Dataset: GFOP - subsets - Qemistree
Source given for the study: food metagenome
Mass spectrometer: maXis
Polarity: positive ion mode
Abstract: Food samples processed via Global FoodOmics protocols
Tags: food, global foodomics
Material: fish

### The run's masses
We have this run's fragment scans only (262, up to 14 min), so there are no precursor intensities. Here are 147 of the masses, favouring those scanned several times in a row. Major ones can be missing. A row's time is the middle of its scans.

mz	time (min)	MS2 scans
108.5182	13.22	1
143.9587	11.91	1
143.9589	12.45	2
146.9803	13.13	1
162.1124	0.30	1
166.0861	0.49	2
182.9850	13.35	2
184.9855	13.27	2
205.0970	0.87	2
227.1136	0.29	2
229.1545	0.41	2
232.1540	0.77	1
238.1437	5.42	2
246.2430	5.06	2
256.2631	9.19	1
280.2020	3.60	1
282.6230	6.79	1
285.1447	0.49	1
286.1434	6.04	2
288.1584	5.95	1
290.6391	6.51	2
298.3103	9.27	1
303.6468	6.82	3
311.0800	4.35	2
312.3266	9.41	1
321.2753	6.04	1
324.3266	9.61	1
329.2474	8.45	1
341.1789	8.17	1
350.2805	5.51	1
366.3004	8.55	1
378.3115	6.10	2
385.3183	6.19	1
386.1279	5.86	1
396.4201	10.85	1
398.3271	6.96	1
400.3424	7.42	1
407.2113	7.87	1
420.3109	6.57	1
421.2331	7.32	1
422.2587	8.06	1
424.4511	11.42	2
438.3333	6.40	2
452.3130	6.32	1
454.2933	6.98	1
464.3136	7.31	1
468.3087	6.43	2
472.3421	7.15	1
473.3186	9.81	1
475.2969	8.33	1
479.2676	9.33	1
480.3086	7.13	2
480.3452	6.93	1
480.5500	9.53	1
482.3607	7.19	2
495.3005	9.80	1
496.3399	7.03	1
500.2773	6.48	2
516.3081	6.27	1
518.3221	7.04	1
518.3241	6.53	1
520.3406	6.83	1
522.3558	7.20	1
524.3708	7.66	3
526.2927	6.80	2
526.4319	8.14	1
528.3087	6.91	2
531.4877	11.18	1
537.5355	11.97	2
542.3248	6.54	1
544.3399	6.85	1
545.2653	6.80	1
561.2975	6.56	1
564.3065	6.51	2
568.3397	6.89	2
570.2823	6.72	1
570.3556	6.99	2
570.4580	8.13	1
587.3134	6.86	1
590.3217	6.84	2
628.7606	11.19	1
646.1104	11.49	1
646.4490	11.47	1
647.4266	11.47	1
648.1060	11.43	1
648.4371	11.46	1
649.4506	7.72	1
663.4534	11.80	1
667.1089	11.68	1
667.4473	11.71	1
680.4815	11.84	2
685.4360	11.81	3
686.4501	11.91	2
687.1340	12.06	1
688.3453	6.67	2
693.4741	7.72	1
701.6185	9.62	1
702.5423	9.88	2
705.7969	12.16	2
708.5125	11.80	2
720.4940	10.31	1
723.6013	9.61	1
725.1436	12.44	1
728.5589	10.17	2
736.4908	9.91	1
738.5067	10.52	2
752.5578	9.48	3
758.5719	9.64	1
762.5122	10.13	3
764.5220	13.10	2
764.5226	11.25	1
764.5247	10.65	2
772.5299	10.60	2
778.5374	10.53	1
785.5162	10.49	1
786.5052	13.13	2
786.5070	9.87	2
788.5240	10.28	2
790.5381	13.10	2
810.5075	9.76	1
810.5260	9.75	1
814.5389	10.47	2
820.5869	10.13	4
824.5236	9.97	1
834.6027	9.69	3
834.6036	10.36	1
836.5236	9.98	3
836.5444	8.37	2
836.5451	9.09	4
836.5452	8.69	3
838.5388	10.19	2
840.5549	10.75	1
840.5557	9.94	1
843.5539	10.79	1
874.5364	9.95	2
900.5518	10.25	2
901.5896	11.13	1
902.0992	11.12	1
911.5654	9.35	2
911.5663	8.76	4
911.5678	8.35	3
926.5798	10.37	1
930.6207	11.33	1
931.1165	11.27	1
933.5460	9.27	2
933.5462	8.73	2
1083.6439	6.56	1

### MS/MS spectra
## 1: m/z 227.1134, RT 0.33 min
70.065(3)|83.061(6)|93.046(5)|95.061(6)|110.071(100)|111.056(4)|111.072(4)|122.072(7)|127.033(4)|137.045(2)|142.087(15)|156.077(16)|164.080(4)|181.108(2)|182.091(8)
Level 2: Carnosine | C9H14N4O3 | [M+H]+ | NCCC(O)=NC(Cc1cnc[nH]1)C(=O)O.
Peak assignments: m/z 83.061 C4H7N2+ | m/z 95.061 C5H7N2+ | m/z 110.071 C5H8N3+ histidine immonium | m/z 122.072 C6H8N3+ | m/z 156.077 C6H10N3O2+

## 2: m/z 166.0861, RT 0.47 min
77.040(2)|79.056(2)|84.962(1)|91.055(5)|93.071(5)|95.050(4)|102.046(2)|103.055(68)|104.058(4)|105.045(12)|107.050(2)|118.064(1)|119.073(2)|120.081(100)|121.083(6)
[M+H]+ of Phenylalanine (C9H11NO2); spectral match. NC(Cc1ccccc1)C(=O)O.
Peak assignments: m/z 91.055 C7H7+ benzyl/tropylium | m/z 93.071 C7H9+ | m/z 95.050 C6H7O+ | m/z 103.055 C8H7+ | m/z 118.064 C8H8N+ | m/z 120.081 C8H10N+ phenylalanine immonium

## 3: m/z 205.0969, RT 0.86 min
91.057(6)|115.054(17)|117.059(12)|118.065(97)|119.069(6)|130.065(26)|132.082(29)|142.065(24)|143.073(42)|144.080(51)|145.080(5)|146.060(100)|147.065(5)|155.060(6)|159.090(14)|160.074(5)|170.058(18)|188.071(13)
C11H12N2O2, seen as [M+H]+. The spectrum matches Tryptophan, c1cccc2c(CC(N)C(=O)O)c[nH]c12 (MSI level 2).
Peak assignments: m/z 115.054 C9H7+ | m/z 118.065 C8H8N+ | m/z 130.065 C9H8N+ indolylmethyl (quinolinium) | m/z 132.082 C9H10N+ | m/z 142.065 C10H8N+ | m/z 143.073 C10H9N+• | m/z 144.080 C10H10N+ | m/z 146.060 C9H8NO+ | m/z 188.071 C11H10NO2+

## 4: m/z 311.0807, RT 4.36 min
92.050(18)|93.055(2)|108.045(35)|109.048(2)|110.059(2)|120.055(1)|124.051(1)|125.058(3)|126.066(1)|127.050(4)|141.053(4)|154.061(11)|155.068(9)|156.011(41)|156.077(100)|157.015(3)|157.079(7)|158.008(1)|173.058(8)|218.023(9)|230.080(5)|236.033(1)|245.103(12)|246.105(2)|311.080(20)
[M+H]+ of C12H14N4O4S, probably Sulfadimethoxine, COc1cc(NS(=O)(=O)c2ccc(N)cc2)nc(OC)n1. Class: Benzene and substituted derivatives.
Candidates for C12H14N4O4S [M+H]+, with the chance of each: Sulfadimethoxine, COc1cc(NS(=O)(=O)c2ccc(N)cc2)nc(OC)n1 (0.79) | sulphamoprine, COc1cc(OC)nc(NS(=O)(=O)c2ccc(N)cc2)n1 (0.09) | Sulfadoxine, COc1ncnc(NS(=O)(=O)c2ccc(N)cc2)c1OC (0.05) | none of these (0.07)
Peak assignments: m/z 92.050 C6H6N+ | m/z 108.045 C6H6NO+ | m/z 154.061 C6H8N3O2+ | m/z 156.011 C6H6NO2S+ | m/z 156.077 C6H10N3O2+ | m/z 218.023 C6H8N3O4S+ | m/z 245.103 C12H13N4O2+ | m/z 311.080 precursor

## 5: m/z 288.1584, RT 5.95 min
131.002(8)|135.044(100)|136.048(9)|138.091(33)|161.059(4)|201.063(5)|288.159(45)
[M+H]+ of C17H21NO3, probably Piperanine, O=C(C=CCCc1ccc2c(c1)OCO2)N1CCCCC1.
Candidates for C17H21NO3 [M+H]+, with the chance of each: Piperanine, O=C(C=CCCc1ccc2c(c1)OCO2)N1CCCCC1 (0.84) | none of these (0.16)
Peak assignments: m/z 135.044 C8H7O2+ methylenedioxybenzyl or methoxybenzoyl | m/z 138.091 C8H12NO+ | m/z 288.159 precursor

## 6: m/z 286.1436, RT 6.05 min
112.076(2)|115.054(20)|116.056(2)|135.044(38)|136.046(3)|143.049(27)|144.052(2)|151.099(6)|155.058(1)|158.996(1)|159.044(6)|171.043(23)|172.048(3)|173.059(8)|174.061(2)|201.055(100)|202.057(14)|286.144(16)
C17H19NO3, seen as [M+H]+. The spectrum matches Piperine, O=C(C=CC=Cc1ccc2c(c1)OCO2)N1CCCCC1 (MSI level 2).
Peak assignments: m/z 112.076 C6H10NO+ | m/z 115.054 C9H7+ | m/z 135.044 C8H7O2+ | m/z 143.049 C10H7O+ | m/z 159.044 C10H7O2+ | m/z 171.043 C11H7O2+ | m/z 173.059 C11H9O2+ | m/z 201.055 C12H9O3+ | m/z 286.144 precursor

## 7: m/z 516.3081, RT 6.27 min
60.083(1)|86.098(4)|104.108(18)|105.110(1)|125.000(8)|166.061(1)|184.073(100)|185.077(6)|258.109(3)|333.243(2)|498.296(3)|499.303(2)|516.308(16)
LPC 18:4, C26H46NO7P, [M+H]+; lysophosphatidylcholine by its class-specific fragments.
Peak assignments: m/z 104.108 C5H14NO+ | m/z 125.000 C2H6O4P+ | m/z 516.308 precursor

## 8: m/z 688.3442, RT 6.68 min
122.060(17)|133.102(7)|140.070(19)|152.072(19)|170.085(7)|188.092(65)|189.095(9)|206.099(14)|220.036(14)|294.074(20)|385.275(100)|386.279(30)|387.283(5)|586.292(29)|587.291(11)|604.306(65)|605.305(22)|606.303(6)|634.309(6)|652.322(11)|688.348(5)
[M+H]+ of C33H54NO12P; a weak lead is CCC=CCC=CCC=CCC=CCC=CCC=CCCC(=O)OC(CO)COP(=O)(O)OCCNCC1(O)OCC(O)C(O)C1O or something close to it.
Candidates for C33H54NO12P [M+H]+, with the chance of each: CCC=CCC=CCC=CCC=CCC=CCC=CCCC(=O)OC(CO)COP(=O)(O)OCCNCC1(O)OCC(O)C(O)C1O (0.37) | CCC=CCC=CCC=CCC=CCC=CCC=CCCC(=O)OCC(O)COP(=O)(O)OCCNCC1(O)OCC(O)C(O)C1O (0.33) | none of these (0.30)
Peak assignments: m/z 122.060 C7H8NO+ | m/z 140.070 C7H10NO2+ | m/z 188.092 C8H14NO4+ | m/z 220.036 C7H11NO5P+ | m/z 294.074 C10H17NO7P+ | m/z 385.275 C25H37O3+ | m/z 586.292 C32H45NO7P+ | m/z 606.303 C28H49NO11P+ | m/z 688.348 precursor

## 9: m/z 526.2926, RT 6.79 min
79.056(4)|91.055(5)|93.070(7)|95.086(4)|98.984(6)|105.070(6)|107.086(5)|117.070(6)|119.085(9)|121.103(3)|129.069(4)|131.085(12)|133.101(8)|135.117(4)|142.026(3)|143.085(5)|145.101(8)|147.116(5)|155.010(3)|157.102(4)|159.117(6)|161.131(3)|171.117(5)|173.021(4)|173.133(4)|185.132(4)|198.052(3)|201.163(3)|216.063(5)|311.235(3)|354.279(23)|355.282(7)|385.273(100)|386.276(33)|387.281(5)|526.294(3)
LPE 22:6, C27H44NO7P, [M+H]+; lysophosphatidylethanolamine by its class-specific fragments.
Peak assignments: m/z 91.055 C7H7+ | m/z 93.070 C7H9+ | m/z 95.086 C7H11+ | m/z 98.984 H4O4P+ | m/z 105.070 C8H9+ | m/z 107.086 C8H11+ | m/z 117.070 C9H9+ | m/z 119.085 C9H11+ | m/z 129.069 C10H9+ | m/z 131.085 C10H11+ | m/z 133.101 C10H13+ | m/z 143.085 C11H11+ | m/z 145.101 C11H13+ | m/z 147.116 C11H15+ | m/z 157.102 C12H13+ | m/z 159.117 C12H15+ | m/z 171.117 C13H15+ | m/z 173.021 C3H10O6P+ | m/z 216.063 C5H15NO6P+ | m/z 354.279 C24H36NO+ | m/z 385.273 C25H37O3+ | m/z 526.294 precursor

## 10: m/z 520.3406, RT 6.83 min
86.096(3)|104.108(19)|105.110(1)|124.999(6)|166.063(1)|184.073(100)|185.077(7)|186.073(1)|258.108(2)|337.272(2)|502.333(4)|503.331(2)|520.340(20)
Lipid: LPC 18:2 (C26H50NO7P, [M+H]+).
Peak assignments: m/z 104.108 C5H14NO+ | m/z 124.999 C2H6O4P+ | m/z 520.340 precursor

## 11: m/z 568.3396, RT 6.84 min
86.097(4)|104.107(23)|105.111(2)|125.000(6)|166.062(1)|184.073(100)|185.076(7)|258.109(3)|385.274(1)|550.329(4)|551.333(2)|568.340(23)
Fragments are those of a lysophosphatidylcholine. Mass fits LPC 22:6, C30H50NO7P, as [M+H]+.
Peak assignments: m/z 104.107 C5H14NO+ | m/z 125.000 C2H6O4P+ | m/z 550.329 C30H49NO6P+ | m/z 568.340 precursor

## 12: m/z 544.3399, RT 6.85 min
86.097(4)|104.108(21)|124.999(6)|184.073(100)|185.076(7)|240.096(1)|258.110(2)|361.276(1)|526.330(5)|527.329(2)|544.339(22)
lysophosphatidylcholine; LPC 20:4; C28H50NO7P; [M+H]+.
Peak assignments: m/z 104.108 C5H14NO+ | m/z 124.999 C2H6O4P+ | m/z 526.330 C28H49NO6P+ | m/z 544.339 precursor

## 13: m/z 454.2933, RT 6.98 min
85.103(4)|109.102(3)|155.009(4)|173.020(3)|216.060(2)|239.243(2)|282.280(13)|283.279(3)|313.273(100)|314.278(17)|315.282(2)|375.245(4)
[M+H]+ of LPE 16:0, C21H44NO7P (rule-based lipid annotation). Branching and the place of the chain on the backbone are not determined.
Peak assignments: m/z 282.280 C18H36NO+ | m/z 313.273 C19H37O3+

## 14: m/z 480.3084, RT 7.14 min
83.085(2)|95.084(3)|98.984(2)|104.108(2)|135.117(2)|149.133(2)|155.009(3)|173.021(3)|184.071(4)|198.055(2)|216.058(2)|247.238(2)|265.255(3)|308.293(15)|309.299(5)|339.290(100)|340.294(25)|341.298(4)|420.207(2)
Lipid: LPE 18:1 (C23H46NO7P, [M+H]+). The chain is known only by its carbons and double bonds.
Peak assignments: m/z 339.290 C21H39O3+

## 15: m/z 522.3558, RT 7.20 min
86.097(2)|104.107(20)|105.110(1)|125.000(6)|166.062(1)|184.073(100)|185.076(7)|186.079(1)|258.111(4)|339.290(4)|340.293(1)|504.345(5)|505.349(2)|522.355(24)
Fragments are those of a lysophosphatidylcholine. Mass fits LPC 18:1, C26H52NO7P, as [M+H]+.
Peak assignments: m/z 104.107 C5H14NO+ | m/z 125.000 C2H6O4P+ | m/z 504.345 C26H51NO6P+ | m/z 522.355 precursor

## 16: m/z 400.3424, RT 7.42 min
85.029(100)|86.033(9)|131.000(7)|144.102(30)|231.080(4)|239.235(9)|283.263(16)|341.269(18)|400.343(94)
acylcarnitine; CAR 16:0; C23H45NO4; [M+H]+.
Peak assignments: m/z 85.029 C4H5O2+ | m/z 144.102 C7H14NO2+ | m/z 283.263 C18H35O2+ | m/z 341.269 C20H37O4+ | m/z 400.343 precursor

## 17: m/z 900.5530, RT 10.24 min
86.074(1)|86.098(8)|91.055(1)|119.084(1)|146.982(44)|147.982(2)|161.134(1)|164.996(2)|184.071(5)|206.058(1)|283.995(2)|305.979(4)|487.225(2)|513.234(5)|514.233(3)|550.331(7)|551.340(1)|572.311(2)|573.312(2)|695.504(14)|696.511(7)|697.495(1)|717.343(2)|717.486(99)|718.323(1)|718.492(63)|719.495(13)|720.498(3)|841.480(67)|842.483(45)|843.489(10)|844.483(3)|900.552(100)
Probably PC 44:12, C52H80NO8P, as [M+Na]+.
Peak assignments: m/z 146.982 C2H5NaO4P+ | m/z 305.979 C10H6NNaO7P+ | m/z 718.492 C43H70NNaO4P+ | m/z 841.480 C49H71NaO8P+ | m/z 900.552 precursor

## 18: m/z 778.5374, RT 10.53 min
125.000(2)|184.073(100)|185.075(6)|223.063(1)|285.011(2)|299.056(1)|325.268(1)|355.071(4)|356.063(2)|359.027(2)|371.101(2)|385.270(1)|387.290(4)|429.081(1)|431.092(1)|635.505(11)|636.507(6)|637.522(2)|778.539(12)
Level 3: PC 36:6 | C44H76NO8P | [M+H]+. Only the total of carbons and double bonds is known.
Peak assignments: m/z 387.290 C25H39O3+ | m/z 635.505 C42H67O4+ | m/z 778.539 precursor

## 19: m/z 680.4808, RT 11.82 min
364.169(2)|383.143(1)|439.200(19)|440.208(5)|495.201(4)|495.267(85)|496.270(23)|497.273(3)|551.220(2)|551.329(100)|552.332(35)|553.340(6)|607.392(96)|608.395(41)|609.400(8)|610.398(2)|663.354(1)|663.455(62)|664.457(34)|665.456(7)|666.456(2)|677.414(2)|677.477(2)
[M+NH4]+ of C42H63O4P, probably Tris(2,4-di-tert-butylphenyl)phosphate, CC(C)(C)c1ccc(OP(=O)(Oc2ccc(C(C)(C)C)cc2C(C)(C)C)Oc2ccc(C(C)(C)C)cc2C(C)(C)C)c(C(C)(C)C)c1. Class: Organic phosphoric acids and derivatives.
Candidates for C42H63O4P [M+NH4]+, with the chance of each: Tris(2,4-di-tert-butylphenyl)phosphate, CC(C)(C)c1ccc(OP(=O)(Oc2ccc(C(C)(C)C)cc2C(C)(C)C)Oc2ccc(C(C)(C)C)cc2C(C)(C)C)c(C(C)(C)C)c1 (0.80) | none of these (0.20)
Peak assignments: m/z 495.267 C30H40O4P+ | m/z 551.329 C34H48O4P+ | m/z 607.392 C38H56O4P+ | m/z 663.455 C42H64O4P+

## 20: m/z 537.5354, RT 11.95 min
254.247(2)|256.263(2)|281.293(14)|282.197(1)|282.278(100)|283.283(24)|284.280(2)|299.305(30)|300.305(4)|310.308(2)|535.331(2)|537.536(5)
[M+H]+ of C34H68N2O2; a weak lead is N-[2-(hexadecanoylamino)ethyl]hexadecanamide, CCCCCCCCCCCCCCCC(=O)NCCNC(=O)CCCCCCCCCCCCCCC or something close to it.
Peak assignments: m/z 282.278 C18H36NO+ | m/z 299.305 C18H39N2O+ | m/z 537.536 precursor

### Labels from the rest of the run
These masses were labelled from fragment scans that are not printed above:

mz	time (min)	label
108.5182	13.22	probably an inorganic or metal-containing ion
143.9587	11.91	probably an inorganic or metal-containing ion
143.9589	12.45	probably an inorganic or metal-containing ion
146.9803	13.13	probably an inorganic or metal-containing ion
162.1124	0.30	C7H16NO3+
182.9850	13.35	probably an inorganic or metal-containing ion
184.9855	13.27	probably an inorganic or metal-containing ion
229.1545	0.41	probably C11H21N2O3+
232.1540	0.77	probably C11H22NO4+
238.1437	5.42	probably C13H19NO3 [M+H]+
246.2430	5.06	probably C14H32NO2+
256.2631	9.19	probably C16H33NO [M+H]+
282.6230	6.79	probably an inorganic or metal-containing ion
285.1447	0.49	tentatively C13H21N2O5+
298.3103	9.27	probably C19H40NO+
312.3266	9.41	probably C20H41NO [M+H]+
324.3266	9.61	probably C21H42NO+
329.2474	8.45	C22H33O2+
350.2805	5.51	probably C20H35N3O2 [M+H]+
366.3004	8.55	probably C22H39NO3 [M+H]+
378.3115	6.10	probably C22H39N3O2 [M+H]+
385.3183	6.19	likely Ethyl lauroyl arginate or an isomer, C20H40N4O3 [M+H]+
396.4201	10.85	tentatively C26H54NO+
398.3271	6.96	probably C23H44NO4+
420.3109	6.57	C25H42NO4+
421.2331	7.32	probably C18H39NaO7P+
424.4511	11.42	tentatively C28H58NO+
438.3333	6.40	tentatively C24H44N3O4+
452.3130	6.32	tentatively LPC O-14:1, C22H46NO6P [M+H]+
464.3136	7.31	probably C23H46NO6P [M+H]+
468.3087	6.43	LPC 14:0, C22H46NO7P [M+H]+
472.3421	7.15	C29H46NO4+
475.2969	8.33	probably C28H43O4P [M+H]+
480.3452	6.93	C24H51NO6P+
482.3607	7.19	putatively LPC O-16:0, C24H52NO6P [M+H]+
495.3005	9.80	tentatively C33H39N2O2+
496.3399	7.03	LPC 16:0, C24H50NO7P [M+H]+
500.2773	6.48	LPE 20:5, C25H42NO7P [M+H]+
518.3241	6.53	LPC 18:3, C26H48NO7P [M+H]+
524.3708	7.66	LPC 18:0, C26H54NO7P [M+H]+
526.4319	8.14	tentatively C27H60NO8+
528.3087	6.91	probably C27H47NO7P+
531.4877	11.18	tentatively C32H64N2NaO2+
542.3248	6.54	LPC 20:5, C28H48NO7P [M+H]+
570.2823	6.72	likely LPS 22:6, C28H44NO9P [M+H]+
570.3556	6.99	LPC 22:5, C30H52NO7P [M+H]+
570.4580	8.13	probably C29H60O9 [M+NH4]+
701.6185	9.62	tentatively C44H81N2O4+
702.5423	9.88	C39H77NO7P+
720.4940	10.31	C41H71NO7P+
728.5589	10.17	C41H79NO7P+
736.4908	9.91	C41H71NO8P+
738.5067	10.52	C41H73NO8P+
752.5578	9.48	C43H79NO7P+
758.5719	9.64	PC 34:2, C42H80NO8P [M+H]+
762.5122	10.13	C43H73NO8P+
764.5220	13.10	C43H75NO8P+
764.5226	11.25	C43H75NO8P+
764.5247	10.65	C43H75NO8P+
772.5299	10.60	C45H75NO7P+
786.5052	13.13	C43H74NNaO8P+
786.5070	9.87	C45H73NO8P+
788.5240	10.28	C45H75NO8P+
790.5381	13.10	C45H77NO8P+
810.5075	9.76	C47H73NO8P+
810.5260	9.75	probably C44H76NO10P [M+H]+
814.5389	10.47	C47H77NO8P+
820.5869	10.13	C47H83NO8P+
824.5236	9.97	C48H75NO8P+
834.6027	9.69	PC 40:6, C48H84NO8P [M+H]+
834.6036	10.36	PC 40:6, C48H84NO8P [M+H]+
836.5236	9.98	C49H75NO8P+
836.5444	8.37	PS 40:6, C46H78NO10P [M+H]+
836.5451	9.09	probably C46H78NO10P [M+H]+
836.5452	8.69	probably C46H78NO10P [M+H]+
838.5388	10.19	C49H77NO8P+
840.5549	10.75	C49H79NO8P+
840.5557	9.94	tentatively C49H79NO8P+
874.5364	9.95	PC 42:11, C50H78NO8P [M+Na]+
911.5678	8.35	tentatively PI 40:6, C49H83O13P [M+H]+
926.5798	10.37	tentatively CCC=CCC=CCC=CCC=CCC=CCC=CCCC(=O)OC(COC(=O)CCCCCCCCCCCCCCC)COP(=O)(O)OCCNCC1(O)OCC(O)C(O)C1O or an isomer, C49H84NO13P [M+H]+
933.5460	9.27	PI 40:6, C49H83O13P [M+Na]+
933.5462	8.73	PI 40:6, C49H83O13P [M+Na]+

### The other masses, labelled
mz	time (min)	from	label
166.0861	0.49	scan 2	putatively Phenylalanine, C9H11NO2 [M+H]+
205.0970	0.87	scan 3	putatively Tryptophan, C11H12N2O2 [M+H]+
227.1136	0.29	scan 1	putatively Carnosine, C9H14N4O3 [M+H]+
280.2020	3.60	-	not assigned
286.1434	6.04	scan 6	putatively Piperine, C17H19NO3 [M+H]+
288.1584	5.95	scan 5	likely Piperanine, C17H21NO3 [M+H]+
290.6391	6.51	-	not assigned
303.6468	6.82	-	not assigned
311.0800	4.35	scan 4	likely Sulfadimethoxine, C12H14N4O4S [M+H]+, often an added standard
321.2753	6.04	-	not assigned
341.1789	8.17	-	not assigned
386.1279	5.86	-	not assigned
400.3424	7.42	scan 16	CAR 16:0, C23H45NO4 [M+H]+
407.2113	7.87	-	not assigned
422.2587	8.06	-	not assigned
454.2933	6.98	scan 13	LPE 16:0, C21H44NO7P [M+H]+
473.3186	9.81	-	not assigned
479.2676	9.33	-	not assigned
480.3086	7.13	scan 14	LPE 18:1, C23H46NO7P [M+H]+
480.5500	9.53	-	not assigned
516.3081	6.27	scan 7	LPC 18:4, C26H46NO7P [M+H]+
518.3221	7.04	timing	probably [M+Na]+ of the molecule that gives 496.3399 (LPC 16:0)
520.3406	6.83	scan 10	LPC 18:2, C26H50NO7P [M+H]+
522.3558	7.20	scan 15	LPC 18:1, C26H52NO7P [M+H]+
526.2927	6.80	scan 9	LPE 22:6, C27H44NO7P [M+H]+
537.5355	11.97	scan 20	tentatively N-[2-(hexadecanoylamino)ethyl]hexadecanamide or an isomer, C34H68N2O2 [M+H]+, usually a lab contaminant
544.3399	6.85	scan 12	LPC 20:4, C28H50NO7P [M+H]+
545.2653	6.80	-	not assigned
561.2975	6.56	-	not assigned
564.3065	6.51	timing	probably [M+Na]+ of the molecule that gives 542.3248 (LPC 20:5)
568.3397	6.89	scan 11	LPC 22:6, C30H50NO7P [M+H]+
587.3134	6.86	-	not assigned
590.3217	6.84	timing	probably [M+Na]+ of the molecule that gives 568.3397 (LPC 22:6)
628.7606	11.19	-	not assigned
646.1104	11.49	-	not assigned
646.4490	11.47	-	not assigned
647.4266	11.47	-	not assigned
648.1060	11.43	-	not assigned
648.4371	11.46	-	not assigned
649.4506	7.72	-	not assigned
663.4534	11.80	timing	probably [M+H]+ of the molecule that gives 680.4815 (likely Tris(2,4-di-tert-butylphenyl)phosphate), usually a lab contaminant
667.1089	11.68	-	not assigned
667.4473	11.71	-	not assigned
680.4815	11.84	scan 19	likely Tris(2,4-di-tert-butylphenyl)phosphate, C42H63O4P [M+NH4]+, usually a lab contaminant
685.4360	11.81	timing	probably [M+Na]+ of the molecule that gives 680.4815 (likely Tris(2,4-di-tert-butylphenyl)phosphate), usually a lab contaminant
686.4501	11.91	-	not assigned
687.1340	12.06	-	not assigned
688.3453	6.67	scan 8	tentatively CCC=CCC=CCC=CCC=CCC=CCC=CCCC(=O)OC(CO)COP(=O)(O)OCCNCC1(O)OCC(O)C(O)C1O or an isomer, C33H54NO12P [M+H]+
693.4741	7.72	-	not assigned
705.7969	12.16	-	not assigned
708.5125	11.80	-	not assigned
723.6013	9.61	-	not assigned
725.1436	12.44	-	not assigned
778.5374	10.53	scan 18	PC 36:6, C44H76NO8P [M+H]+
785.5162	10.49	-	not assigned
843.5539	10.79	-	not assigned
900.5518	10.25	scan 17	likely PC 44:12, C52H80NO8P [M+Na]+
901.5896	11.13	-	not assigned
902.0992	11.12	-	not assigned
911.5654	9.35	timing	probably [M+H]+ of the molecule that gives 933.5460 (PI 40:6)
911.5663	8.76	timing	probably [M+H]+ of the molecule that gives 933.5462 (PI 40:6)
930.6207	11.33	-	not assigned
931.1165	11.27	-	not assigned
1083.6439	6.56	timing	probably [2M+H]+ of the molecule that gives 542.3248 (LPC 20:5)

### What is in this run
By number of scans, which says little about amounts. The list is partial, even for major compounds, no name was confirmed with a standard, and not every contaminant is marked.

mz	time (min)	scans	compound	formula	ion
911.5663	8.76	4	PI 40:6	C49H83O13P	probably [M+H]+
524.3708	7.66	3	LPC 18:0	C26H54NO7P	[M+H]+
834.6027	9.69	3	PC 40:6	C48H84NO8P	[M+H]+
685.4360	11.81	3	likely Tris(2,4-di-tert-butylphenyl)phosphate, usually a lab contaminant	C42H63O4P	probably [M+Na]+
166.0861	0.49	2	putatively Phenylalanine	C9H11NO2	[M+H]+
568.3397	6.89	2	LPC 22:6	C30H50NO7P	[M+H]+
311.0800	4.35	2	likely Sulfadimethoxine, often an added standard	C12H14N4O4S	[M+H]+
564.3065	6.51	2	LPC 20:5	C28H48NO7P	probably [M+Na]+
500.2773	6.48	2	LPE 20:5	C25H42NO7P	[M+H]+
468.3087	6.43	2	LPC 14:0	C22H46NO7P	[M+H]+
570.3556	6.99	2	LPC 22:5	C30H52NO7P	[M+H]+
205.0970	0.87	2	putatively Tryptophan	C11H12N2O2	[M+H]+
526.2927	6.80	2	LPE 22:6	C27H44NO7P	[M+H]+
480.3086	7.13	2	LPE 18:1	C23H46NO7P	[M+H]+
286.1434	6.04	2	putatively Piperine	C17H19NO3	[M+H]+
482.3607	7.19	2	putatively LPC O-16:0	C24H52NO6P	[M+H]+
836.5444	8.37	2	PS 40:6	C46H78NO10P	[M+H]+
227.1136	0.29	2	putatively Carnosine	C9H14N4O3	[M+H]+
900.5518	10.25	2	likely PC 44:12	C52H80NO8P	[M+Na]+
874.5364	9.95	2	PC 42:11	C50H78NO8P	[M+Na]+
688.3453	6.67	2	tentatively CCC=CCC=CCC=CCC=CCC=CCC=CCCC(=O)OC(CO)COP(=O)(O)OCCNCC1(O)OCC(O)C(O)C1O or an isomer	C33H54NO12P	[M+H]+
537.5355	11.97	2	tentatively N-[2-(hexadecanoylamino)ethyl]hexadecanamide or an isomer, usually a lab contaminant	C34H68N2O2	[M+H]+
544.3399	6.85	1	LPC 20:4	C28H50NO7P	[M+H]+
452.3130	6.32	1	tentatively LPC O-14:1	C22H46NO6P	[M+H]+
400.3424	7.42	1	CAR 16:0	C23H45NO4	[M+H]+
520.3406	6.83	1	LPC 18:2	C26H50NO7P	[M+H]+
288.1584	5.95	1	likely Piperanine	C17H21NO3	[M+H]+
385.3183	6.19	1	likely Ethyl lauroyl arginate or an isomer	C20H40N4O3	[M+H]+
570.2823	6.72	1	likely LPS 22:6	C28H44NO9P	[M+H]+
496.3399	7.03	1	LPC 16:0	C24H50NO7P	[M+H]+
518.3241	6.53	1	LPC 18:3	C26H48NO7P	[M+H]+
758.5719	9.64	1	PC 34:2	C42H80NO8P	[M+H]+
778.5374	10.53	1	PC 36:6	C44H76NO8P	[M+H]+
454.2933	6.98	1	LPE 16:0	C21H44NO7P	[M+H]+
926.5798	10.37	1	tentatively CCC=CCC=CCC=CCC=CCC=CCC=CCCC(=O)OC(COC(=O)CCCCCCCCCCCCCCC)COP(=O)(O)OCCNCC1(O)OCC(O)C(O)C1O or an isomer	C49H84NO13P	[M+H]+
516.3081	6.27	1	LPC 18:4	C26H46NO7P	[M+H]+
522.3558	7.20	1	LPC 18:1	C26H52NO7P	[M+H]+